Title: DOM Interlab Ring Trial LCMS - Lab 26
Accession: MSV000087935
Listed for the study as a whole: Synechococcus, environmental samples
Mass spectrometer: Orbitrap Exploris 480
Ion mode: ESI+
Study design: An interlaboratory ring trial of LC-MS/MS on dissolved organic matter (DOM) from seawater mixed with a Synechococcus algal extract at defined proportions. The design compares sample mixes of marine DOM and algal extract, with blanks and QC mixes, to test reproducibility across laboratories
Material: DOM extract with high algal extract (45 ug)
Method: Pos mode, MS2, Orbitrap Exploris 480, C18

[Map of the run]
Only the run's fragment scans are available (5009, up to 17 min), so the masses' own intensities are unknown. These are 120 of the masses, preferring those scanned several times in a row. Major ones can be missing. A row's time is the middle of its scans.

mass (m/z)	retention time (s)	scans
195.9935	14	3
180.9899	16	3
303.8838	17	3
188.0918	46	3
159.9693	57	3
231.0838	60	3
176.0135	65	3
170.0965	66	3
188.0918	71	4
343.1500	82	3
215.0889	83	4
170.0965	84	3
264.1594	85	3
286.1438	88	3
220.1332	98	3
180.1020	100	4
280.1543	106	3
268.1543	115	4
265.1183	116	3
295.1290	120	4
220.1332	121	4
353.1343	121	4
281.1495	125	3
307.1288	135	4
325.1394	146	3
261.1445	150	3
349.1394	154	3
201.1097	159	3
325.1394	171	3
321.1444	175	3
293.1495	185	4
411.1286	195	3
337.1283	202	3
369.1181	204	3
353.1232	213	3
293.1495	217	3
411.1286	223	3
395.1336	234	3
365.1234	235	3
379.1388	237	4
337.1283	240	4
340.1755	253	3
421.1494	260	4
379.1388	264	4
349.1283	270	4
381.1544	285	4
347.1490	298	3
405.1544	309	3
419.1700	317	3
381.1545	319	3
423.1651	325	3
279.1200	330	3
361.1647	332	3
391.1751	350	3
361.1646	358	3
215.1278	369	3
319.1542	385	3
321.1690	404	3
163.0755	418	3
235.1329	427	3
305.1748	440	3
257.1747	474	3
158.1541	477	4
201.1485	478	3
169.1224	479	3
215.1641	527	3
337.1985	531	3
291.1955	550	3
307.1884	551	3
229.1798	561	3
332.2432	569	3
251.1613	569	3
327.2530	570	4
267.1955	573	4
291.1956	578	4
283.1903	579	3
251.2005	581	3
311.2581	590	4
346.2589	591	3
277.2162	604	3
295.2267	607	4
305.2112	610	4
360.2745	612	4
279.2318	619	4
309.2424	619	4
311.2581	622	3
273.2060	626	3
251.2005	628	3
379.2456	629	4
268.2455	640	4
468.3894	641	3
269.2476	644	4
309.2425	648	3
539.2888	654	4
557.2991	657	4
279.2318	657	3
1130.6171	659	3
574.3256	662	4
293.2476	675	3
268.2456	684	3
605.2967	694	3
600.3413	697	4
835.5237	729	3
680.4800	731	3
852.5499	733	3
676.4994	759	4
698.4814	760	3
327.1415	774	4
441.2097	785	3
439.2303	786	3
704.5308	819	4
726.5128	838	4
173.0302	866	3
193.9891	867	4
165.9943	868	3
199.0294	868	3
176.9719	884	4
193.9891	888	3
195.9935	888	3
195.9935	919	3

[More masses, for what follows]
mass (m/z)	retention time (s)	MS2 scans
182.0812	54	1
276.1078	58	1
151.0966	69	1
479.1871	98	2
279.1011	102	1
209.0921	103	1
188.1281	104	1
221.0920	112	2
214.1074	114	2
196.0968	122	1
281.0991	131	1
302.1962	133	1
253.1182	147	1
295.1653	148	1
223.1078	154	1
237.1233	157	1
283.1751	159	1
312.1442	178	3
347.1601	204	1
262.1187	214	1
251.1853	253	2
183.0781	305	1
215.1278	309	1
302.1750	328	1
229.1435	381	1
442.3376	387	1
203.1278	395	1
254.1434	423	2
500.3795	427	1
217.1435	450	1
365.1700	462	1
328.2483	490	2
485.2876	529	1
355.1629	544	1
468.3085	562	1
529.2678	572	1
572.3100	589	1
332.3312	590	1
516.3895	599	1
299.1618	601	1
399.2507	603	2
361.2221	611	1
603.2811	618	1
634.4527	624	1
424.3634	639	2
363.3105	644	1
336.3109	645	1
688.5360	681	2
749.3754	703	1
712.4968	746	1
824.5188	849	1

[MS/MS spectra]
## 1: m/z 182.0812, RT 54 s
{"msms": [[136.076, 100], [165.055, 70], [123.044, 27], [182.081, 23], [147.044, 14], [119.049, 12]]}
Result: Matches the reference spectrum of Tyrosine. Formula C9H11NO3, ion [M+H]+, structure NC(Cc1ccc(O)cc1)C(=O)O.
Annotated peaks:
  119.049: C8H7O+ (CH5NO2 lost)
  123.044: C7H7O2+ (C2H5NO lost)
  136.076: C8H10NO+ (CH2O2 lost)
  147.044: C9H7O2+ (H2O + NH3 lost)
  165.055: C9H9O3+ (NH3 lost)
  182.081: precursor

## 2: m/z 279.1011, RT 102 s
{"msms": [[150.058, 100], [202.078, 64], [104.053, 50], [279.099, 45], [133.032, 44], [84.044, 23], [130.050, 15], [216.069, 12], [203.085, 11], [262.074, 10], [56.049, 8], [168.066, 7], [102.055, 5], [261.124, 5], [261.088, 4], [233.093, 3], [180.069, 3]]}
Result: Tentatively gamma-Glutamylmethionine, CSCCC(NC(=O)CCC(N)C(=O)O)C(=O)O (C10H18N2O5S, [M+H]+). Confidence 0.54. Class: Carboxylic acids and derivatives.
Candidates for C10H18N2O5S [M+H]+, with the chance of each:
  gamma-Glutamylmethionine, CSCCC(NC(=O)CCC(N)C(=O)O)C(=O)O: 54%
  Glu-Met, CSCCC(NC(=O)C(N)CCC(=O)O)C(=O)O: 3%
  other: 43%
Annotated peaks:
  56.049: C3H6N+
  84.044: C4H6NO+
  102.055: C4H8NO2+
  104.053: C4H10NS+
  130.050: C5H8NO3+
  133.032: C5H9O2S+
  150.058: C5H12NO2S+
  168.066: C8H10NO3+
  216.069: C9H14NO3S+ (CH5NO2 lost)
  262.074: C10H16NO5S+ (NH3 lost)
  279.099: precursor

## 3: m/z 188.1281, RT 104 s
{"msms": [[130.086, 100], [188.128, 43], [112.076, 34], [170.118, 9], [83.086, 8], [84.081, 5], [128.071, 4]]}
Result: Tentatively CC(=O)CC(C)NCCCC(=O)O (C9H17NO3, [M+H]+). Confidence 0.56.
Candidates for C9H17NO3 [M+H]+, with the chance of each:
  CC(=O)CC(C)NCCCC(=O)O: 56%
  CC(=O)CC(C)NC(C)(C)C(=O)O: 13%
  other: 31%
Annotated peaks:
  83.086: C6H11+
  84.081: C5H10N+
  112.076: C6H10NO+ (C3H8O2 lost)
  128.071: C6H10NO2+ (C3H8O lost)
  130.086: C6H12NO2+ (C3H6O lost)
  170.118: C9H16NO2+ (H2O lost)
  188.128: precursor

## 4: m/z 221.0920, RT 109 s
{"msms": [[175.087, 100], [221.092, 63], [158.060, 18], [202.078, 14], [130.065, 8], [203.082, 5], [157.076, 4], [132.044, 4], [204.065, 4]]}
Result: Tentatively Oxindolylalanine, NC(CC1C(=O)Nc2ccccc21)C(=O)O (C11H12N2O3, [M+H]+). Confidence 0.64. Class: Indoles and derivatives.
Candidates for C11H12N2O3 [M+H]+, with the chance of each:
  Oxindolylalanine, NC(CC1C(=O)Nc2ccccc21)C(=O)O: 64%
  O=C(O)C1CC2c3ccccc3NOC2N1: 4%
  2-(3-amino-2-oxo-3,4-dihydro-1H-quinolin-4-yl)acetic acid, NC1C(=O)Nc2ccccc2C1CC(=O)O: 4%
  O=C(O)C1CC2(O)c3ccccc3NC2N1: 3%
  other: 25%
Annotated peaks:
  130.065: C9H8N+ (C2H5NO3 lost)
  132.044: C8H6NO+ (C3H7NO2 lost)
  157.076: C10H9N2+ (CH2O2 + H2O lost)
  158.060: C10H8NO+ (CH5NO2 lost)
  175.087: C10H11N2O+ (CH2O2 lost)
  221.092: precursor

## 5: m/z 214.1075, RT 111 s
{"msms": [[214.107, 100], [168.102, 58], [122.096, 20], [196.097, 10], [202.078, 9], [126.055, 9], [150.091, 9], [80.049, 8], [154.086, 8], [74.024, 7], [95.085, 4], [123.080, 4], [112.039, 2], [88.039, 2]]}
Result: [M+H]+ of kainic acid (C10H15NO4); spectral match. C=C(C)C1CNC(C(=O)O)C1CC(=O)O.
Annotated peaks:
  74.024: C2H4NO2+
  80.049: C5H6N+
  88.039: C3H6NO2+
  95.085: C7H11+
  112.039: C5H6NO2+
  122.096: C8H12N+ (C2H4O4 lost)
  126.055: C6H8NO2+ (C4H8O2 lost)
  150.091: C9H12NO+ (CH2O2 + H2O lost)
  154.086: C8H12NO2+ (*C1C(C(=C)C)CNC1C(=O)O)
  168.102: C9H14NO2+ (CH2O2 lost)
  196.097: C10H14NO3+ (H2O lost)
  214.107: precursor

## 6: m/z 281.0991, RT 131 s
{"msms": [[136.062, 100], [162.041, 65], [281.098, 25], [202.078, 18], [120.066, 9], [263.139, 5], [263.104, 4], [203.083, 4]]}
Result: Tentatively 3-hydroxy-2-(7H-purin-6-ylcarbamoylamino)butanoic acid, CC(O)C(NC(=O)Nc1ncnc2nc[nH]c12)C(=O)O (C10H12N6O4, [M+H]+). Confidence 0.64.
Candidates for C10H12N6O4 [M+H]+, with the chance of each:
  3-hydroxy-2-(7H-purin-6-ylcarbamoylamino)butanoic acid, CC(O)C(NC(=O)Nc1ncnc2nc[nH]c12)C(=O)O: 64%
  other: 36%
Annotated peaks:
  120.066: C4H10NO3+
  136.062: C5H6N5+
  162.041: C6H4N5O+
  281.098: precursor

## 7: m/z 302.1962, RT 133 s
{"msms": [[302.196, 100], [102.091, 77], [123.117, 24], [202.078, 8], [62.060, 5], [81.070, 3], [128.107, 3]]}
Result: Tentatively CC1(C)CC(OC(=O)CCC(=O)O)CC(C)(C)N1CCO (C15H27NO5, [M+H]+). Confidence 0.64.
Candidates for C15H27NO5 [M+H]+, with the chance of each:
  CC1(C)CC(OC(=O)CCC(=O)O)CC(C)(C)N1CCO: 64%
  CC1(C)CC(O)CC(C)(C)N1CCOC(=O)CCC(=O)O: 5%
  CCON1C(C)(C)CC(OC(=O)CCC(=O)O)CC1(C)C: 4%
  CC(O)N1C(C)(C)CC(OC(=O)CCC(=O)O)CC1(C)C: 3%
  other: 24%
Annotated peaks:
  62.060: C2H8NO+
  102.091: C5H12NO+
  123.117: C9H15+
  302.196: precursor

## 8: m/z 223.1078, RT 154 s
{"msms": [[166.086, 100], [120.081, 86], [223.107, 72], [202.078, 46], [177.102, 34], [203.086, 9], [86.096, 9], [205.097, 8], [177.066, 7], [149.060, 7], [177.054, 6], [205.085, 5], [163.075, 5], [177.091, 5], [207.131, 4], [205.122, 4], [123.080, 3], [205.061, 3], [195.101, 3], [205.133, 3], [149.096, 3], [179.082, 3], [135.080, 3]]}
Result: Tentatively Glycyl-phenylalanine, NCC(=O)NC(Cc1ccccc1)C(=O)O or a related isomer (C11H14N2O3, [M+H]+). Confidence 0.62. Class: Carboxylic acids and derivatives.
Annotated peaks:
  86.096: C5H12N+
  120.081: C8H10N+
  149.060: C9H9O2+ (C2H6N2O lost)
  163.075: C10H11O2+ (CH4N2O lost)
  166.086: C9H12NO2+ (C2H3NO lost)
  177.054: C10H9O3+ (CH6N2 lost)
  177.066: C9H9N2O2+ (C2H6O lost)
  177.102: C10H13N2O+ (CH2O2 lost)
  205.097: C11H13N2O2+ (H2O lost)
  223.107: precursor

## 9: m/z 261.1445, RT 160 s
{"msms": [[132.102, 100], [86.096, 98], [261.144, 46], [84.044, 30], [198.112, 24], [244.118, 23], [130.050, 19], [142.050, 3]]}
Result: Neutral formula C11H20N2O5 ([M+H]+); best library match gamma-Glutamylleucine, SMILES N(=C(O)CCC(N)C(=O)O)C(CC(C)C)C(=O)O. A positional isomer or stereoisomer could give the same spectrum.
Annotated peaks:
  84.044: C4H6NO+
  86.096: C5H12N+
  130.050: C5H8NO3+
  132.102: C6H14NO2+
  142.050: C6H8NO3+
  198.112: C10H16NO3+ (CH5NO2 lost)
  244.118: C11H18NO5+ (NH3 lost)
  261.144: precursor

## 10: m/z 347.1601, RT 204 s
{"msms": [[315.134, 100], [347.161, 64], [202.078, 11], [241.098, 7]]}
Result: Tentatively COc1cc(-c2nc3c(n2O)C(=O)CC(C)(C)C3)cc(OC)c1OC or a related isomer (C18H22N2O5, [M+H]+). Confidence 0.51.
Annotated peaks:
  241.098: C14H13N2O2+
  315.134: C17H19N2O4+ (CH4O lost)
  347.161: precursor

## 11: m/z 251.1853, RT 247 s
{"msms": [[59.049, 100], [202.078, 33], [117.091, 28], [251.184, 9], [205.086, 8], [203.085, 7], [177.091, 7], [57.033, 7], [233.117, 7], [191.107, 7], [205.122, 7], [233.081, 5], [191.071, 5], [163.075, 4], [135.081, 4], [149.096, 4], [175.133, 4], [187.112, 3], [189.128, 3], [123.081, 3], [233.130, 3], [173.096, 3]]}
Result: Tentatively Tetrapropylene glycol, CC(O)COC(C)COC(C)COC(C)CO (C12H26O5, [M+H]+). Confidence 0.69. Class: Organooxygen compounds.
Candidates for C12H26O5 [M+H]+, with the chance of each:
  Tetrapropylene glycol, CC(O)COC(C)COC(C)COC(C)CO: 69%
  CC(O)COC(C)COCC(C)OCC(C)O: 4%
  other: 27%
Annotated peaks:
  57.033: C3H5O+
  59.049: C3H7O+
  117.091: C6H13O2+
  251.184: precursor

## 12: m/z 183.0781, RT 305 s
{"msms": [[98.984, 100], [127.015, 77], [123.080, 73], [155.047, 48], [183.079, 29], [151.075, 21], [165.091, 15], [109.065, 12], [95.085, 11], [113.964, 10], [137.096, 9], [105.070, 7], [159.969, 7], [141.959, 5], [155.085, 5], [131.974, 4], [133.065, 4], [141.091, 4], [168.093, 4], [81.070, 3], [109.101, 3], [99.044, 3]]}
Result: Tentatively Triethyl phosphate, CCOP(=O)(OCC)OCC or a related isomer (C6H15O4P, [M+H]+). Confidence 0.65.
Candidates for C6H15O4P [M+H]+, with the chance of each:
  Triethyl phosphate, CCOP(=O)(OCC)OCC: 18%
  other: 82%
Annotated peaks:
  98.984: H4O4P+ (C6H12 lost)
  127.015: C2H8O4P+ (C4H8 lost)
  155.047: C4H12O4P+ (C2H4 lost)
  183.079: precursor

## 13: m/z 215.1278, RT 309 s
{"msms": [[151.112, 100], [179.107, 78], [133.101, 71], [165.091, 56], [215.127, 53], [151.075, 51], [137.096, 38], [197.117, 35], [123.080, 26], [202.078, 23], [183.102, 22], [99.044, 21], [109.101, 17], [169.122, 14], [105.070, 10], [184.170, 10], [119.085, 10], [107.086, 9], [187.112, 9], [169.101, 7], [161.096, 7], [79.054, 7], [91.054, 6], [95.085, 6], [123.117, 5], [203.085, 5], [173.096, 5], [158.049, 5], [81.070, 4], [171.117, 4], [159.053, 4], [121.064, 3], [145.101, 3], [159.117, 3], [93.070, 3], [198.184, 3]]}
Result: Tentatively the lipid FA 11:2;O2 (C11H18O4, [M+H]+). Confidence 0.55.
Annotated peaks:
  79.054: C6H7+
  81.070: C6H9+
  91.054: C7H7+
  95.085: C7H11+
  99.044: C5H7O2+
  105.070: C8H9+
  107.086: C8H11+
  109.101: C8H13+
  119.085: C9H11+
  123.117: C9H15+ (C2H4O4 lost)
  133.101: C10H13+
  137.096: C9H13O+ (C2H6O3 lost)
  151.075: C9H11O2+
  151.112: C10H15O+ (CH2O2 + H2O lost)
  161.096: C11H13O+ (3 H2O lost)
  165.091: C10H13O2+
  169.122: C10H17O2+ (CH2O2 lost)
  179.107: C11H15O2+ (2 H2O lost)
  183.102: C10H15O3+ (CH4O lost)
  197.117: C11H17O3+ (H2O lost)
  215.127: precursor

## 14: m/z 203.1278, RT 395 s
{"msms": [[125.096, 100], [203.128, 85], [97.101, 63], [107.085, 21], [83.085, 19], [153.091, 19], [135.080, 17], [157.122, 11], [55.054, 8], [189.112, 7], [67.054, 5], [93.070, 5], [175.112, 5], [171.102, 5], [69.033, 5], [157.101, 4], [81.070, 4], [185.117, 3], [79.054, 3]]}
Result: Tentatively COC(=O)CCCCCCCC(=O)O or a related isomer (C10H18O4, [M+H]+). Confidence 0.52.
Candidates for C10H18O4 [M+H]+, with the chance of each:
  COC(=O)CCCCCCCC(=O)O: 39%
  Sebacic acid, O=C(O)CCCCCCCCC(=O)O: 9%
  other: 52%
Annotated peaks:
  55.054: C4H7+
  67.054: C5H7+
  69.033: C4H5O+
  83.085: C6H11+
  93.070: C7H9+
  97.101: C7H13+
  107.085: C8H11+
  125.096: C8H13O+ (C2H6O3 lost)
  135.080: C9H11O+
  153.091: C9H13O2+
  157.122: C9H17O2+ (CH2O2 lost)
  171.102: C9H15O3+ (CH4O lost)
  189.112: C9H17O4+ (CH2 lost)
  203.128: precursor

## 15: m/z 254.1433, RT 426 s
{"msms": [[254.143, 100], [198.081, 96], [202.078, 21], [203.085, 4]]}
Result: Likely Irgarol, CSc1nc(NC2CC2)nc(NC(C)(C)C)n1 (C11H19N5S, [M+H]+). Confidence 0.84.
Candidates for C11H19N5S [M+H]+, with the chance of each:
  Irgarol, CSc1nc(NC2CC2)nc(NC(C)(C)C)n1: 84%
  other: 16%
Annotated peaks:
  198.081: C7H12N5S+ (*Nc1nc(NC2CC2)nc(SC)n1)
  254.143: precursor

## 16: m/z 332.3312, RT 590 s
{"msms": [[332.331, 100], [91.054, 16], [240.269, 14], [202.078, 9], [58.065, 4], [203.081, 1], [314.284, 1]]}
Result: Benzyl-dimethyl-tetradecylammonium, CCCCCCCCCCCCCC[N+](C)(C)Cc1ccccc1 or a close isomer (C23H42N, [M]+). Confidence 0.93.
Annotated peaks:
  58.065: C3H8N+
  91.054: C7H7+
  240.269: C16H34N+ (C7H8 lost)
  332.331: precursor

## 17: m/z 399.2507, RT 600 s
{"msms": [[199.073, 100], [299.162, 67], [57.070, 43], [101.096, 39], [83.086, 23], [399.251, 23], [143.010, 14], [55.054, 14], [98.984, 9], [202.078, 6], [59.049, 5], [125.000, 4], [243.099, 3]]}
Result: [M+H]+ of C18H39O7P: Tri(butoxyethyl)phosphate, CCCCOCCOP(=O)(OCCOCCCC)OCCOCCCC. Confidence 0.97.
Candidates for C18H39O7P [M+H]+, with the chance of each:
  Tri(butoxyethyl)phosphate, CCCCOCCOP(=O)(OCCOCCCC)OCCOCCCC: 97%
  other: 3%
Annotated peaks:
  55.054: C4H7+
  57.070: C4H9+ (*CCCC)
  59.049: C3H7O+
  83.086: C6H11+
  98.984: H4O4P+
  101.096: C6H13O+ (*CCOCCCC)
  125.000: C2H6O4P+
  143.010: C2H8O5P+
  199.073: C6H16O5P+
  299.162: C12H28O6P+ (*OP(=O)(OCCOCCCC)OCCOCCCC)
  399.251: precursor

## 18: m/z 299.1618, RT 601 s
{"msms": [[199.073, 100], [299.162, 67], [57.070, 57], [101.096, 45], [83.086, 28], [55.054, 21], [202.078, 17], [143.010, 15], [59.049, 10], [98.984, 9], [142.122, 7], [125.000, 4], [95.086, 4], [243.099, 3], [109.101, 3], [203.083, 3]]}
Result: C12H27O6P, seen as [M+H]+. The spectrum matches Bis(2-butoxyethyl) hydrogen phosphate, CCCCOCCOP(=O)(O)OCCOCCCC (MSI level 2). No standard was run, so an isomer is possible.
Annotated peaks:
  55.054: C4H7+
  57.070: C4H9+ (*CCCC)
  59.049: C3H7O+
  83.086: C6H11+
  98.984: H4O4P+
  101.096: C6H13O+ (*CCOCCCC)
  143.010: C2H8O5P+
  199.073: C6H16O5P+ (*OP(=O)(O)OCCOCCCC)
  243.099: C8H20O6P+ (*OCCOP(=O)(O)OCCOCCCC)
  299.162: precursor

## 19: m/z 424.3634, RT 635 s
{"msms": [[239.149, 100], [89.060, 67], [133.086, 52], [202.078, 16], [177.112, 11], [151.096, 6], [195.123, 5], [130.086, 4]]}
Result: Likely Laureth-5, CCCCCCCCCCCCOCCOCCOCCOCCOCCO or a close isomer (C22H46O6, [M+NH4]+). Confidence 0.77.
Candidates for C22H46O6 [M+NH4]+, with the chance of each:
  Laureth-5, CCCCCCCCCCCCOCCOCCOCCOCCOCCO: 48%
  CCCCCCCCCCC(C)OCCOCCOCCOCCOCCO: 17%
  CCCCCCCCCC(CC)OCCOCCOCCOCCOCCO: 9%
  CCCCCCCC(CCCC)OCCOCCOCCOCCOCCO: 4%
  other: 22%
Annotated peaks:
  151.096: C6H15O4+
  195.123: C8H19O5+
  239.149: C10H23O6+

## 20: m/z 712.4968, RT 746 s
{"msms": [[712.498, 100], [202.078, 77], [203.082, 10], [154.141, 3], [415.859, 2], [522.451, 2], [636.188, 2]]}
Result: Likely the lipid HexCer 31:1;O4 (C37H71NO10, [M+Na]+). Another ion of the same compound would help confirm this. Confidence 0.74.

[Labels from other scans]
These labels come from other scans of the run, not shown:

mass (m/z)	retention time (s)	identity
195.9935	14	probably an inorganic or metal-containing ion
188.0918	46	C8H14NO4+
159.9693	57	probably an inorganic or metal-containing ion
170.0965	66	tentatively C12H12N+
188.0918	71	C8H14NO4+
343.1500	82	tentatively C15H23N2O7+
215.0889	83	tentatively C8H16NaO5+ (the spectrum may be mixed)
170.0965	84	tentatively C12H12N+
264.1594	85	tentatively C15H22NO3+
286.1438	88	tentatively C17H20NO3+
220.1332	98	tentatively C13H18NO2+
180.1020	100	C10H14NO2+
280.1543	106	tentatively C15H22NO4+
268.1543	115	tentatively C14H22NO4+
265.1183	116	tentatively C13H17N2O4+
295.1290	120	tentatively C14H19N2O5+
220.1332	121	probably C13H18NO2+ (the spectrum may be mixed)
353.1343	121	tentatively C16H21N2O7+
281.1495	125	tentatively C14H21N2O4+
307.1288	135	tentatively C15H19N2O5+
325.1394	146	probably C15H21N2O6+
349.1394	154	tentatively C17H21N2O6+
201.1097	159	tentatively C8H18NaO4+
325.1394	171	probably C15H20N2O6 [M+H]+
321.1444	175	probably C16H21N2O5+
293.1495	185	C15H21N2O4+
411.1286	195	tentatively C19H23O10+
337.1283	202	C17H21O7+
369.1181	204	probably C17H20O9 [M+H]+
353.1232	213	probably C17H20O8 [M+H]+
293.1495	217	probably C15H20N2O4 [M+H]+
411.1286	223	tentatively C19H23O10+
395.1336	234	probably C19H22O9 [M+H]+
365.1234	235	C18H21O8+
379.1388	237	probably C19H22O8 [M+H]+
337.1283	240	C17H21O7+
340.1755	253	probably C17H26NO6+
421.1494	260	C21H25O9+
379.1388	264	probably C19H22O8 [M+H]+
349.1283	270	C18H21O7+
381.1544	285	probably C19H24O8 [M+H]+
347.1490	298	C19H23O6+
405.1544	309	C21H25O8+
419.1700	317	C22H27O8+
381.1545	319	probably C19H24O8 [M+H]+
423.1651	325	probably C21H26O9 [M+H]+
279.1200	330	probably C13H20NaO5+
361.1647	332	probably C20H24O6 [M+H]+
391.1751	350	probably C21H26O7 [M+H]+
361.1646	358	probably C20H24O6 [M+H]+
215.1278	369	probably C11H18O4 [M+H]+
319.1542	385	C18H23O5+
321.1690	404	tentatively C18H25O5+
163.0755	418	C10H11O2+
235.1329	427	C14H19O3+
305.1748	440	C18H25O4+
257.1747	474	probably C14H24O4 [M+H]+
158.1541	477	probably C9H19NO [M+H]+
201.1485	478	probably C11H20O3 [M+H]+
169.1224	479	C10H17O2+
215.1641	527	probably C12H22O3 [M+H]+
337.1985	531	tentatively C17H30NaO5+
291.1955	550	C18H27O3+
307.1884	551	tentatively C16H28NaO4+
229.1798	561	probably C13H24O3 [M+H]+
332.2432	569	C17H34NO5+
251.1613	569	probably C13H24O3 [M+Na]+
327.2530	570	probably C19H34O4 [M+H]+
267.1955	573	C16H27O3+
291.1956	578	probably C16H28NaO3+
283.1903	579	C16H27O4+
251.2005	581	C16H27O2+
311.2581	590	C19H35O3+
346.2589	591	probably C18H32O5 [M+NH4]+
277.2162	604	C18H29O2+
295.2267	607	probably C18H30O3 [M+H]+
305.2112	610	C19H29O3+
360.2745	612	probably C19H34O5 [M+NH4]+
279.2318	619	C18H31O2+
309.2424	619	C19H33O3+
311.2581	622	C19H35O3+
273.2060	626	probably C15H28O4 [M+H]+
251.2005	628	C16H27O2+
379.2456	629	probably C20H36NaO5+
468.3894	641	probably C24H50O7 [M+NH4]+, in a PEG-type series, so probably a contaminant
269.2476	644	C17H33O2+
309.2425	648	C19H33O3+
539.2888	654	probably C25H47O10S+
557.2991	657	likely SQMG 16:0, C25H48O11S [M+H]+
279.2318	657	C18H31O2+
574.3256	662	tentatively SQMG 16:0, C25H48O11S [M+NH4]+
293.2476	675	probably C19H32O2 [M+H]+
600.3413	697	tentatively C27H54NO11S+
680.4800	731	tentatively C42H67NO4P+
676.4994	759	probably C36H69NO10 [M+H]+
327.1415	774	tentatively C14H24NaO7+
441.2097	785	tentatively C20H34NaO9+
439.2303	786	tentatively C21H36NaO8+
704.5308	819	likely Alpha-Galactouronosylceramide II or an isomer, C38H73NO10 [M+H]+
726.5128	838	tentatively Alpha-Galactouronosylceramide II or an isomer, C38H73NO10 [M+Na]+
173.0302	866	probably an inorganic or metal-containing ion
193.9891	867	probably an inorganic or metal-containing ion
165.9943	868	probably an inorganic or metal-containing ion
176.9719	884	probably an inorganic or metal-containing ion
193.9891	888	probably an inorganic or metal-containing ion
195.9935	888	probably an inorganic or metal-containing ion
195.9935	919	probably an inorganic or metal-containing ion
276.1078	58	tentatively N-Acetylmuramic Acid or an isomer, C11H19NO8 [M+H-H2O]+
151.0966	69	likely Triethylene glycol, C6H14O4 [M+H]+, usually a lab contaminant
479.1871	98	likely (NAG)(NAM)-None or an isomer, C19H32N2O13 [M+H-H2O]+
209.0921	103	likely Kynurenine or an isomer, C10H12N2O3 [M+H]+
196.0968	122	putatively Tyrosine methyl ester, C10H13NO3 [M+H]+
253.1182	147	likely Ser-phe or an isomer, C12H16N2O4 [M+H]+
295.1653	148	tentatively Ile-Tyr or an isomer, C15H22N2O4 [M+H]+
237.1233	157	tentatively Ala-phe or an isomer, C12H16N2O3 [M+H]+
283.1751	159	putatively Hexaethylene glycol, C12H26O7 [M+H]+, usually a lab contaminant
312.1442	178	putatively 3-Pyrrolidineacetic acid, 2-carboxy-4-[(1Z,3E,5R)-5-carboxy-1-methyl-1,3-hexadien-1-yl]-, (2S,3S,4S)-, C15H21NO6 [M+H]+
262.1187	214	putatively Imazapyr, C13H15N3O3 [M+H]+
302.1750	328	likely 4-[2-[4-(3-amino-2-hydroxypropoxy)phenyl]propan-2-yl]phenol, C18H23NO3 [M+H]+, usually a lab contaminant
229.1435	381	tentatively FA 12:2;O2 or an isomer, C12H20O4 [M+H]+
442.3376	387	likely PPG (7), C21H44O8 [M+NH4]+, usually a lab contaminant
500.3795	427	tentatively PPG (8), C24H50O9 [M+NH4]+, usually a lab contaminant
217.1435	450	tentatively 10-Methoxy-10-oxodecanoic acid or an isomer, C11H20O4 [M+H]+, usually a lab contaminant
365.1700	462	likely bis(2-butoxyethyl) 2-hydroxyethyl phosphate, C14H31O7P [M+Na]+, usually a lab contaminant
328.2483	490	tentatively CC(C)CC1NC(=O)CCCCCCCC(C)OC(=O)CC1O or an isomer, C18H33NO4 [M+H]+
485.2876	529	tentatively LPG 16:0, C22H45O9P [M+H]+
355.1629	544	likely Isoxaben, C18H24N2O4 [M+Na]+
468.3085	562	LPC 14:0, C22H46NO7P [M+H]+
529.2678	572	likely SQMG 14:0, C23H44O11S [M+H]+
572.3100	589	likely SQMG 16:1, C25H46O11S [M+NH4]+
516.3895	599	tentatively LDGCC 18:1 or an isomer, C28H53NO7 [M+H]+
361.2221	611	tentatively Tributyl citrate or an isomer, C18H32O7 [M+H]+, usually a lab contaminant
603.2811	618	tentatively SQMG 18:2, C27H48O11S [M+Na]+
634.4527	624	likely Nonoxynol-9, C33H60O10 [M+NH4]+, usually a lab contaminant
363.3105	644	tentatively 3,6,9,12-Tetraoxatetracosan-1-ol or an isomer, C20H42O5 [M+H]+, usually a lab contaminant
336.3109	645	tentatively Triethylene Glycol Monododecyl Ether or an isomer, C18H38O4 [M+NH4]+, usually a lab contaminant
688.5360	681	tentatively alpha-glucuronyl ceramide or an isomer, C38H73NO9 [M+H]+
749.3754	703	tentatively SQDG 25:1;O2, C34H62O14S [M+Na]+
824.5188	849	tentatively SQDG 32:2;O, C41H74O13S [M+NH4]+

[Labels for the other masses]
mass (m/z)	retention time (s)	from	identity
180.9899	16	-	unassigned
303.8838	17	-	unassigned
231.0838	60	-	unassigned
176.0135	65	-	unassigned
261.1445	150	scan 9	putatively gamma-Glutamylleucine or an isomer, C11H20N2O5 [M+H]+
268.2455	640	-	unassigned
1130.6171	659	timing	probably [2M+NH4]+ of the molecule that gives 557.2991 (likely SQMG 16:0)
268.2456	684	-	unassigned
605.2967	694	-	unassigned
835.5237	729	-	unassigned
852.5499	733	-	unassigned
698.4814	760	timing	probably [M+Na]+ of the molecule that gives 676.4994 (C36H69NO10)
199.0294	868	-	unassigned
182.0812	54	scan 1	putatively Tyrosine, C9H11NO3 [M+H]+
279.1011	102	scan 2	tentatively gamma-Glutamylmethionine, C10H18N2O5S [M+H]+
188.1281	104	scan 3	tentatively CC(=O)CC(C)NCCCC(=O)O, C9H17NO3 [M+H]+
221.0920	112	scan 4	tentatively Oxindolylalanine, C11H12N2O3 [M+H]+
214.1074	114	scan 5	putatively kainic acid, C10H15NO4 [M+H]+
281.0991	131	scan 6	tentatively 3-hydroxy-2-(7H-purin-6-ylcarbamoylamino)butanoic acid, C10H12N6O4 [M+H]+
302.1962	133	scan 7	tentatively CC1(C)CC(OC(=O)CCC(=O)O)CC(C)(C)N1CCO, C15H27NO5 [M+H]+, usually a lab contaminant
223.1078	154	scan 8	tentatively Glycyl-phenylalanine or an isomer, C11H14N2O3 [M+H]+
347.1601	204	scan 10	tentatively COc1cc(-c2nc3c(n2O)C(=O)CC(C)(C)C3)cc(OC)c1OC or an isomer, C18H22N2O5 [M+H]+
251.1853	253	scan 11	tentatively Tetrapropylene glycol, C12H26O5 [M+H]+, usually a lab contaminant
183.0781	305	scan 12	tentatively Triethyl phosphate or an isomer, C6H15O4P [M+H]+, usually a lab contaminant
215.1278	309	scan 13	tentatively FA 11:2;O2, C11H18O4 [M+H]+
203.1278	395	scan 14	tentatively COC(=O)CCCCCCCC(=O)O or an isomer, C10H18O4 [M+H]+
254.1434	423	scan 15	likely Irgarol, C11H19N5S [M+H]+
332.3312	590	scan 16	Benzyl-dimethyl-tetradecylammonium or an isomer, C23H42N [M]+, usually a lab contaminant
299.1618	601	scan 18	putatively Bis(2-butoxyethyl) hydrogen phosphate, C12H27O6P [M+H]+, usually a lab contaminant
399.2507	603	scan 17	Tri(butoxyethyl)phosphate, C18H39O7P [M+H]+, usually a lab contaminant
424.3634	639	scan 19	likely Laureth-5 or an isomer, C22H46O6 [M+NH4]+, usually a lab contaminant
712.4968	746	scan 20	likely HexCer 31:1;O4, C37H71NO10 [M+Na]+

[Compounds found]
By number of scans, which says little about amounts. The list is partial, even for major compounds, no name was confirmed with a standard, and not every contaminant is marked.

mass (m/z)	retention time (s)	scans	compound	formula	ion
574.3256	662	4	tentatively SQMG 16:0	C25H48O11S	[M+NH4]+
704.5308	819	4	likely Alpha-Galactouronosylceramide II or an isomer	C38H73NO10	[M+H]+
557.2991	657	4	likely SQMG 16:0	C25H48O11S	[M+H]+
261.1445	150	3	putatively gamma-Glutamylleucine or an isomer	C11H20N2O5	[M+H]+
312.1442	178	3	putatively 3-Pyrrolidineacetic acid, 2-carboxy-4-[(1Z,3E,5R)-5-carboxy-1-methyl-1,3-hexadien-1-yl]-, (2S,3S,4S)-	C15H21NO6	[M+H]+
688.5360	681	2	tentatively alpha-glucuronyl ceramide or an isomer	C38H73NO9	[M+H]+
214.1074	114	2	putatively kainic acid	C10H15NO4	[M+H]+
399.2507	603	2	Tri(butoxyethyl)phosphate, usually a lab contaminant	C18H39O7P	[M+H]+
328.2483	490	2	tentatively CC(C)CC1NC(=O)CCCCCCCC(C)OC(=O)CC1O or an isomer	C18H33NO4	[M+H]+
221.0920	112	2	tentatively Oxindolylalanine	C11H12N2O3	[M+H]+
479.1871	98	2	likely (NAG)(NAM)-None or an isomer	C19H32N2O13	[M+H-H2O]+
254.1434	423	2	likely Irgarol	C11H19N5S	[M+H]+
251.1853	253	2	tentatively Tetrapropylene glycol, usually a lab contaminant	C12H26O5	[M+H]+
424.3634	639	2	likely Laureth-5 or an isomer, usually a lab contaminant	C22H46O6	[M+NH4]+
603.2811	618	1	tentatively SQMG 18:2	C27H48O11S	[M+Na]+
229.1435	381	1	tentatively FA 12:2;O2 or an isomer	C12H20O4	[M+H]+
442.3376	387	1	likely PPG (7), usually a lab contaminant	C21H44O8	[M+NH4]+
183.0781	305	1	tentatively Triethyl phosphate or an isomer, usually a lab contaminant	C6H15O4P	[M+H]+
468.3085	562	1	LPC 14:0	C22H46NO7P	[M+H]+
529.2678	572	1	likely SQMG 14:0	C23H44O11S	[M+H]+
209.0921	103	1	likely Kynurenine or an isomer	C10H12N2O3	[M+H]+
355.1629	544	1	likely Isoxaben	C18H24N2O4	[M+Na]+
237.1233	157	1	tentatively Ala-phe or an isomer	C12H16N2O3	[M+H]+
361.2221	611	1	tentatively Tributyl citrate or an isomer, usually a lab contaminant	C18H32O7	[M+H]+
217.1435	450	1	tentatively 10-Methoxy-10-oxodecanoic acid or an isomer, usually a lab contaminant	C11H20O4	[M+H]+
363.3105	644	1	tentatively 3,6,9,12-Tetraoxatetracosan-1-ol or an isomer, usually a lab contaminant	C20H42O5	[M+H]+
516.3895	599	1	tentatively LDGCC 18:1 or an isomer	C28H53NO7	[M+H]+
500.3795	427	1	tentatively PPG (8), usually a lab contaminant	C24H50O9	[M+NH4]+
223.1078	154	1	tentatively Glycyl-phenylalanine or an isomer	C11H14N2O3	[M+H]+
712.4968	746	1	likely HexCer 31:1;O4	C37H71NO10	[M+Na]+
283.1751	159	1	putatively Hexaethylene glycol, usually a lab contaminant	C12H26O7	[M+H]+
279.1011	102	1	tentatively gamma-Glutamylmethionine	C10H18N2O5S	[M+H]+
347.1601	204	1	tentatively COc1cc(-c2nc3c(n2O)C(=O)CC(C)(C)C3)cc(OC)c1OC or an isomer	C18H22N2O5	[M+H]+
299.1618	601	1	putatively Bis(2-butoxyethyl) hydrogen phosphate, usually a lab contaminant	C12H27O6P	[M+H]+
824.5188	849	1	tentatively SQDG 32:2;O	C41H74O13S	[M+NH4]+
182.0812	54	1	putatively Tyrosine	C9H11NO3	[M+H]+
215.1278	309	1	tentatively FA 11:2;O2	C11H18O4	[M+H]+
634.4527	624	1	likely Nonoxynol-9, usually a lab contaminant	C33H60O10	[M+NH4]+
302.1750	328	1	likely 4-[2-[4-(3-amino-2-hydroxypropoxy)phenyl]propan-2-yl]phenol, usually a lab contaminant	C18H23NO3	[M+H]+
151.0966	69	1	likely Triethylene glycol, usually a lab contaminant	C6H14O4	[M+H]+
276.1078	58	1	tentatively N-Acetylmuramic Acid or an isomer	C11H19NO8	[M+H-H2O]+
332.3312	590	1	Benzyl-dimethyl-tetradecylammonium or an isomer, usually a lab contaminant	C23H42N	[M]+
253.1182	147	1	likely Ser-phe or an isomer	C12H16N2O4	[M+H]+
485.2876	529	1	tentatively LPG 16:0	C22H45O9P	[M+H]+
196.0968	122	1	putatively Tyrosine methyl ester	C10H13NO3	[M+H]+
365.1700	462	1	likely bis(2-butoxyethyl) 2-hydroxyethyl phosphate, usually a lab contaminant	C14H31O7P	[M+Na]+
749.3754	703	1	tentatively SQDG 25:1;O2	C34H62O14S	[M+Na]+
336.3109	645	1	tentatively Triethylene Glycol Monododecyl Ether or an isomer, usually a lab contaminant	C18H38O4	[M+NH4]+
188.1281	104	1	tentatively CC(=O)CC(C)NCCCC(=O)O	C9H17NO3	[M+H]+
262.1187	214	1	putatively Imazapyr	C13H15N3O3	[M+H]+
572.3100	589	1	likely SQMG 16:1	C25H46O11S	[M+NH4]+
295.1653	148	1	tentatively Ile-Tyr or an isomer	C15H22N2O4	[M+H]+
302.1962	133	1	tentatively CC1(C)CC(OC(=O)CCC(=O)O)CC(C)(C)N1CCO, usually a lab contaminant	C15H27NO5	[M+H]+
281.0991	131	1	tentatively 3-hydroxy-2-(7H-purin-6-ylcarbamoylamino)butanoic acid	C10H12N6O4	[M+H]+
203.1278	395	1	tentatively COC(=O)CCCCCCCC(=O)O or an isomer	C10H18O4	[M+H]+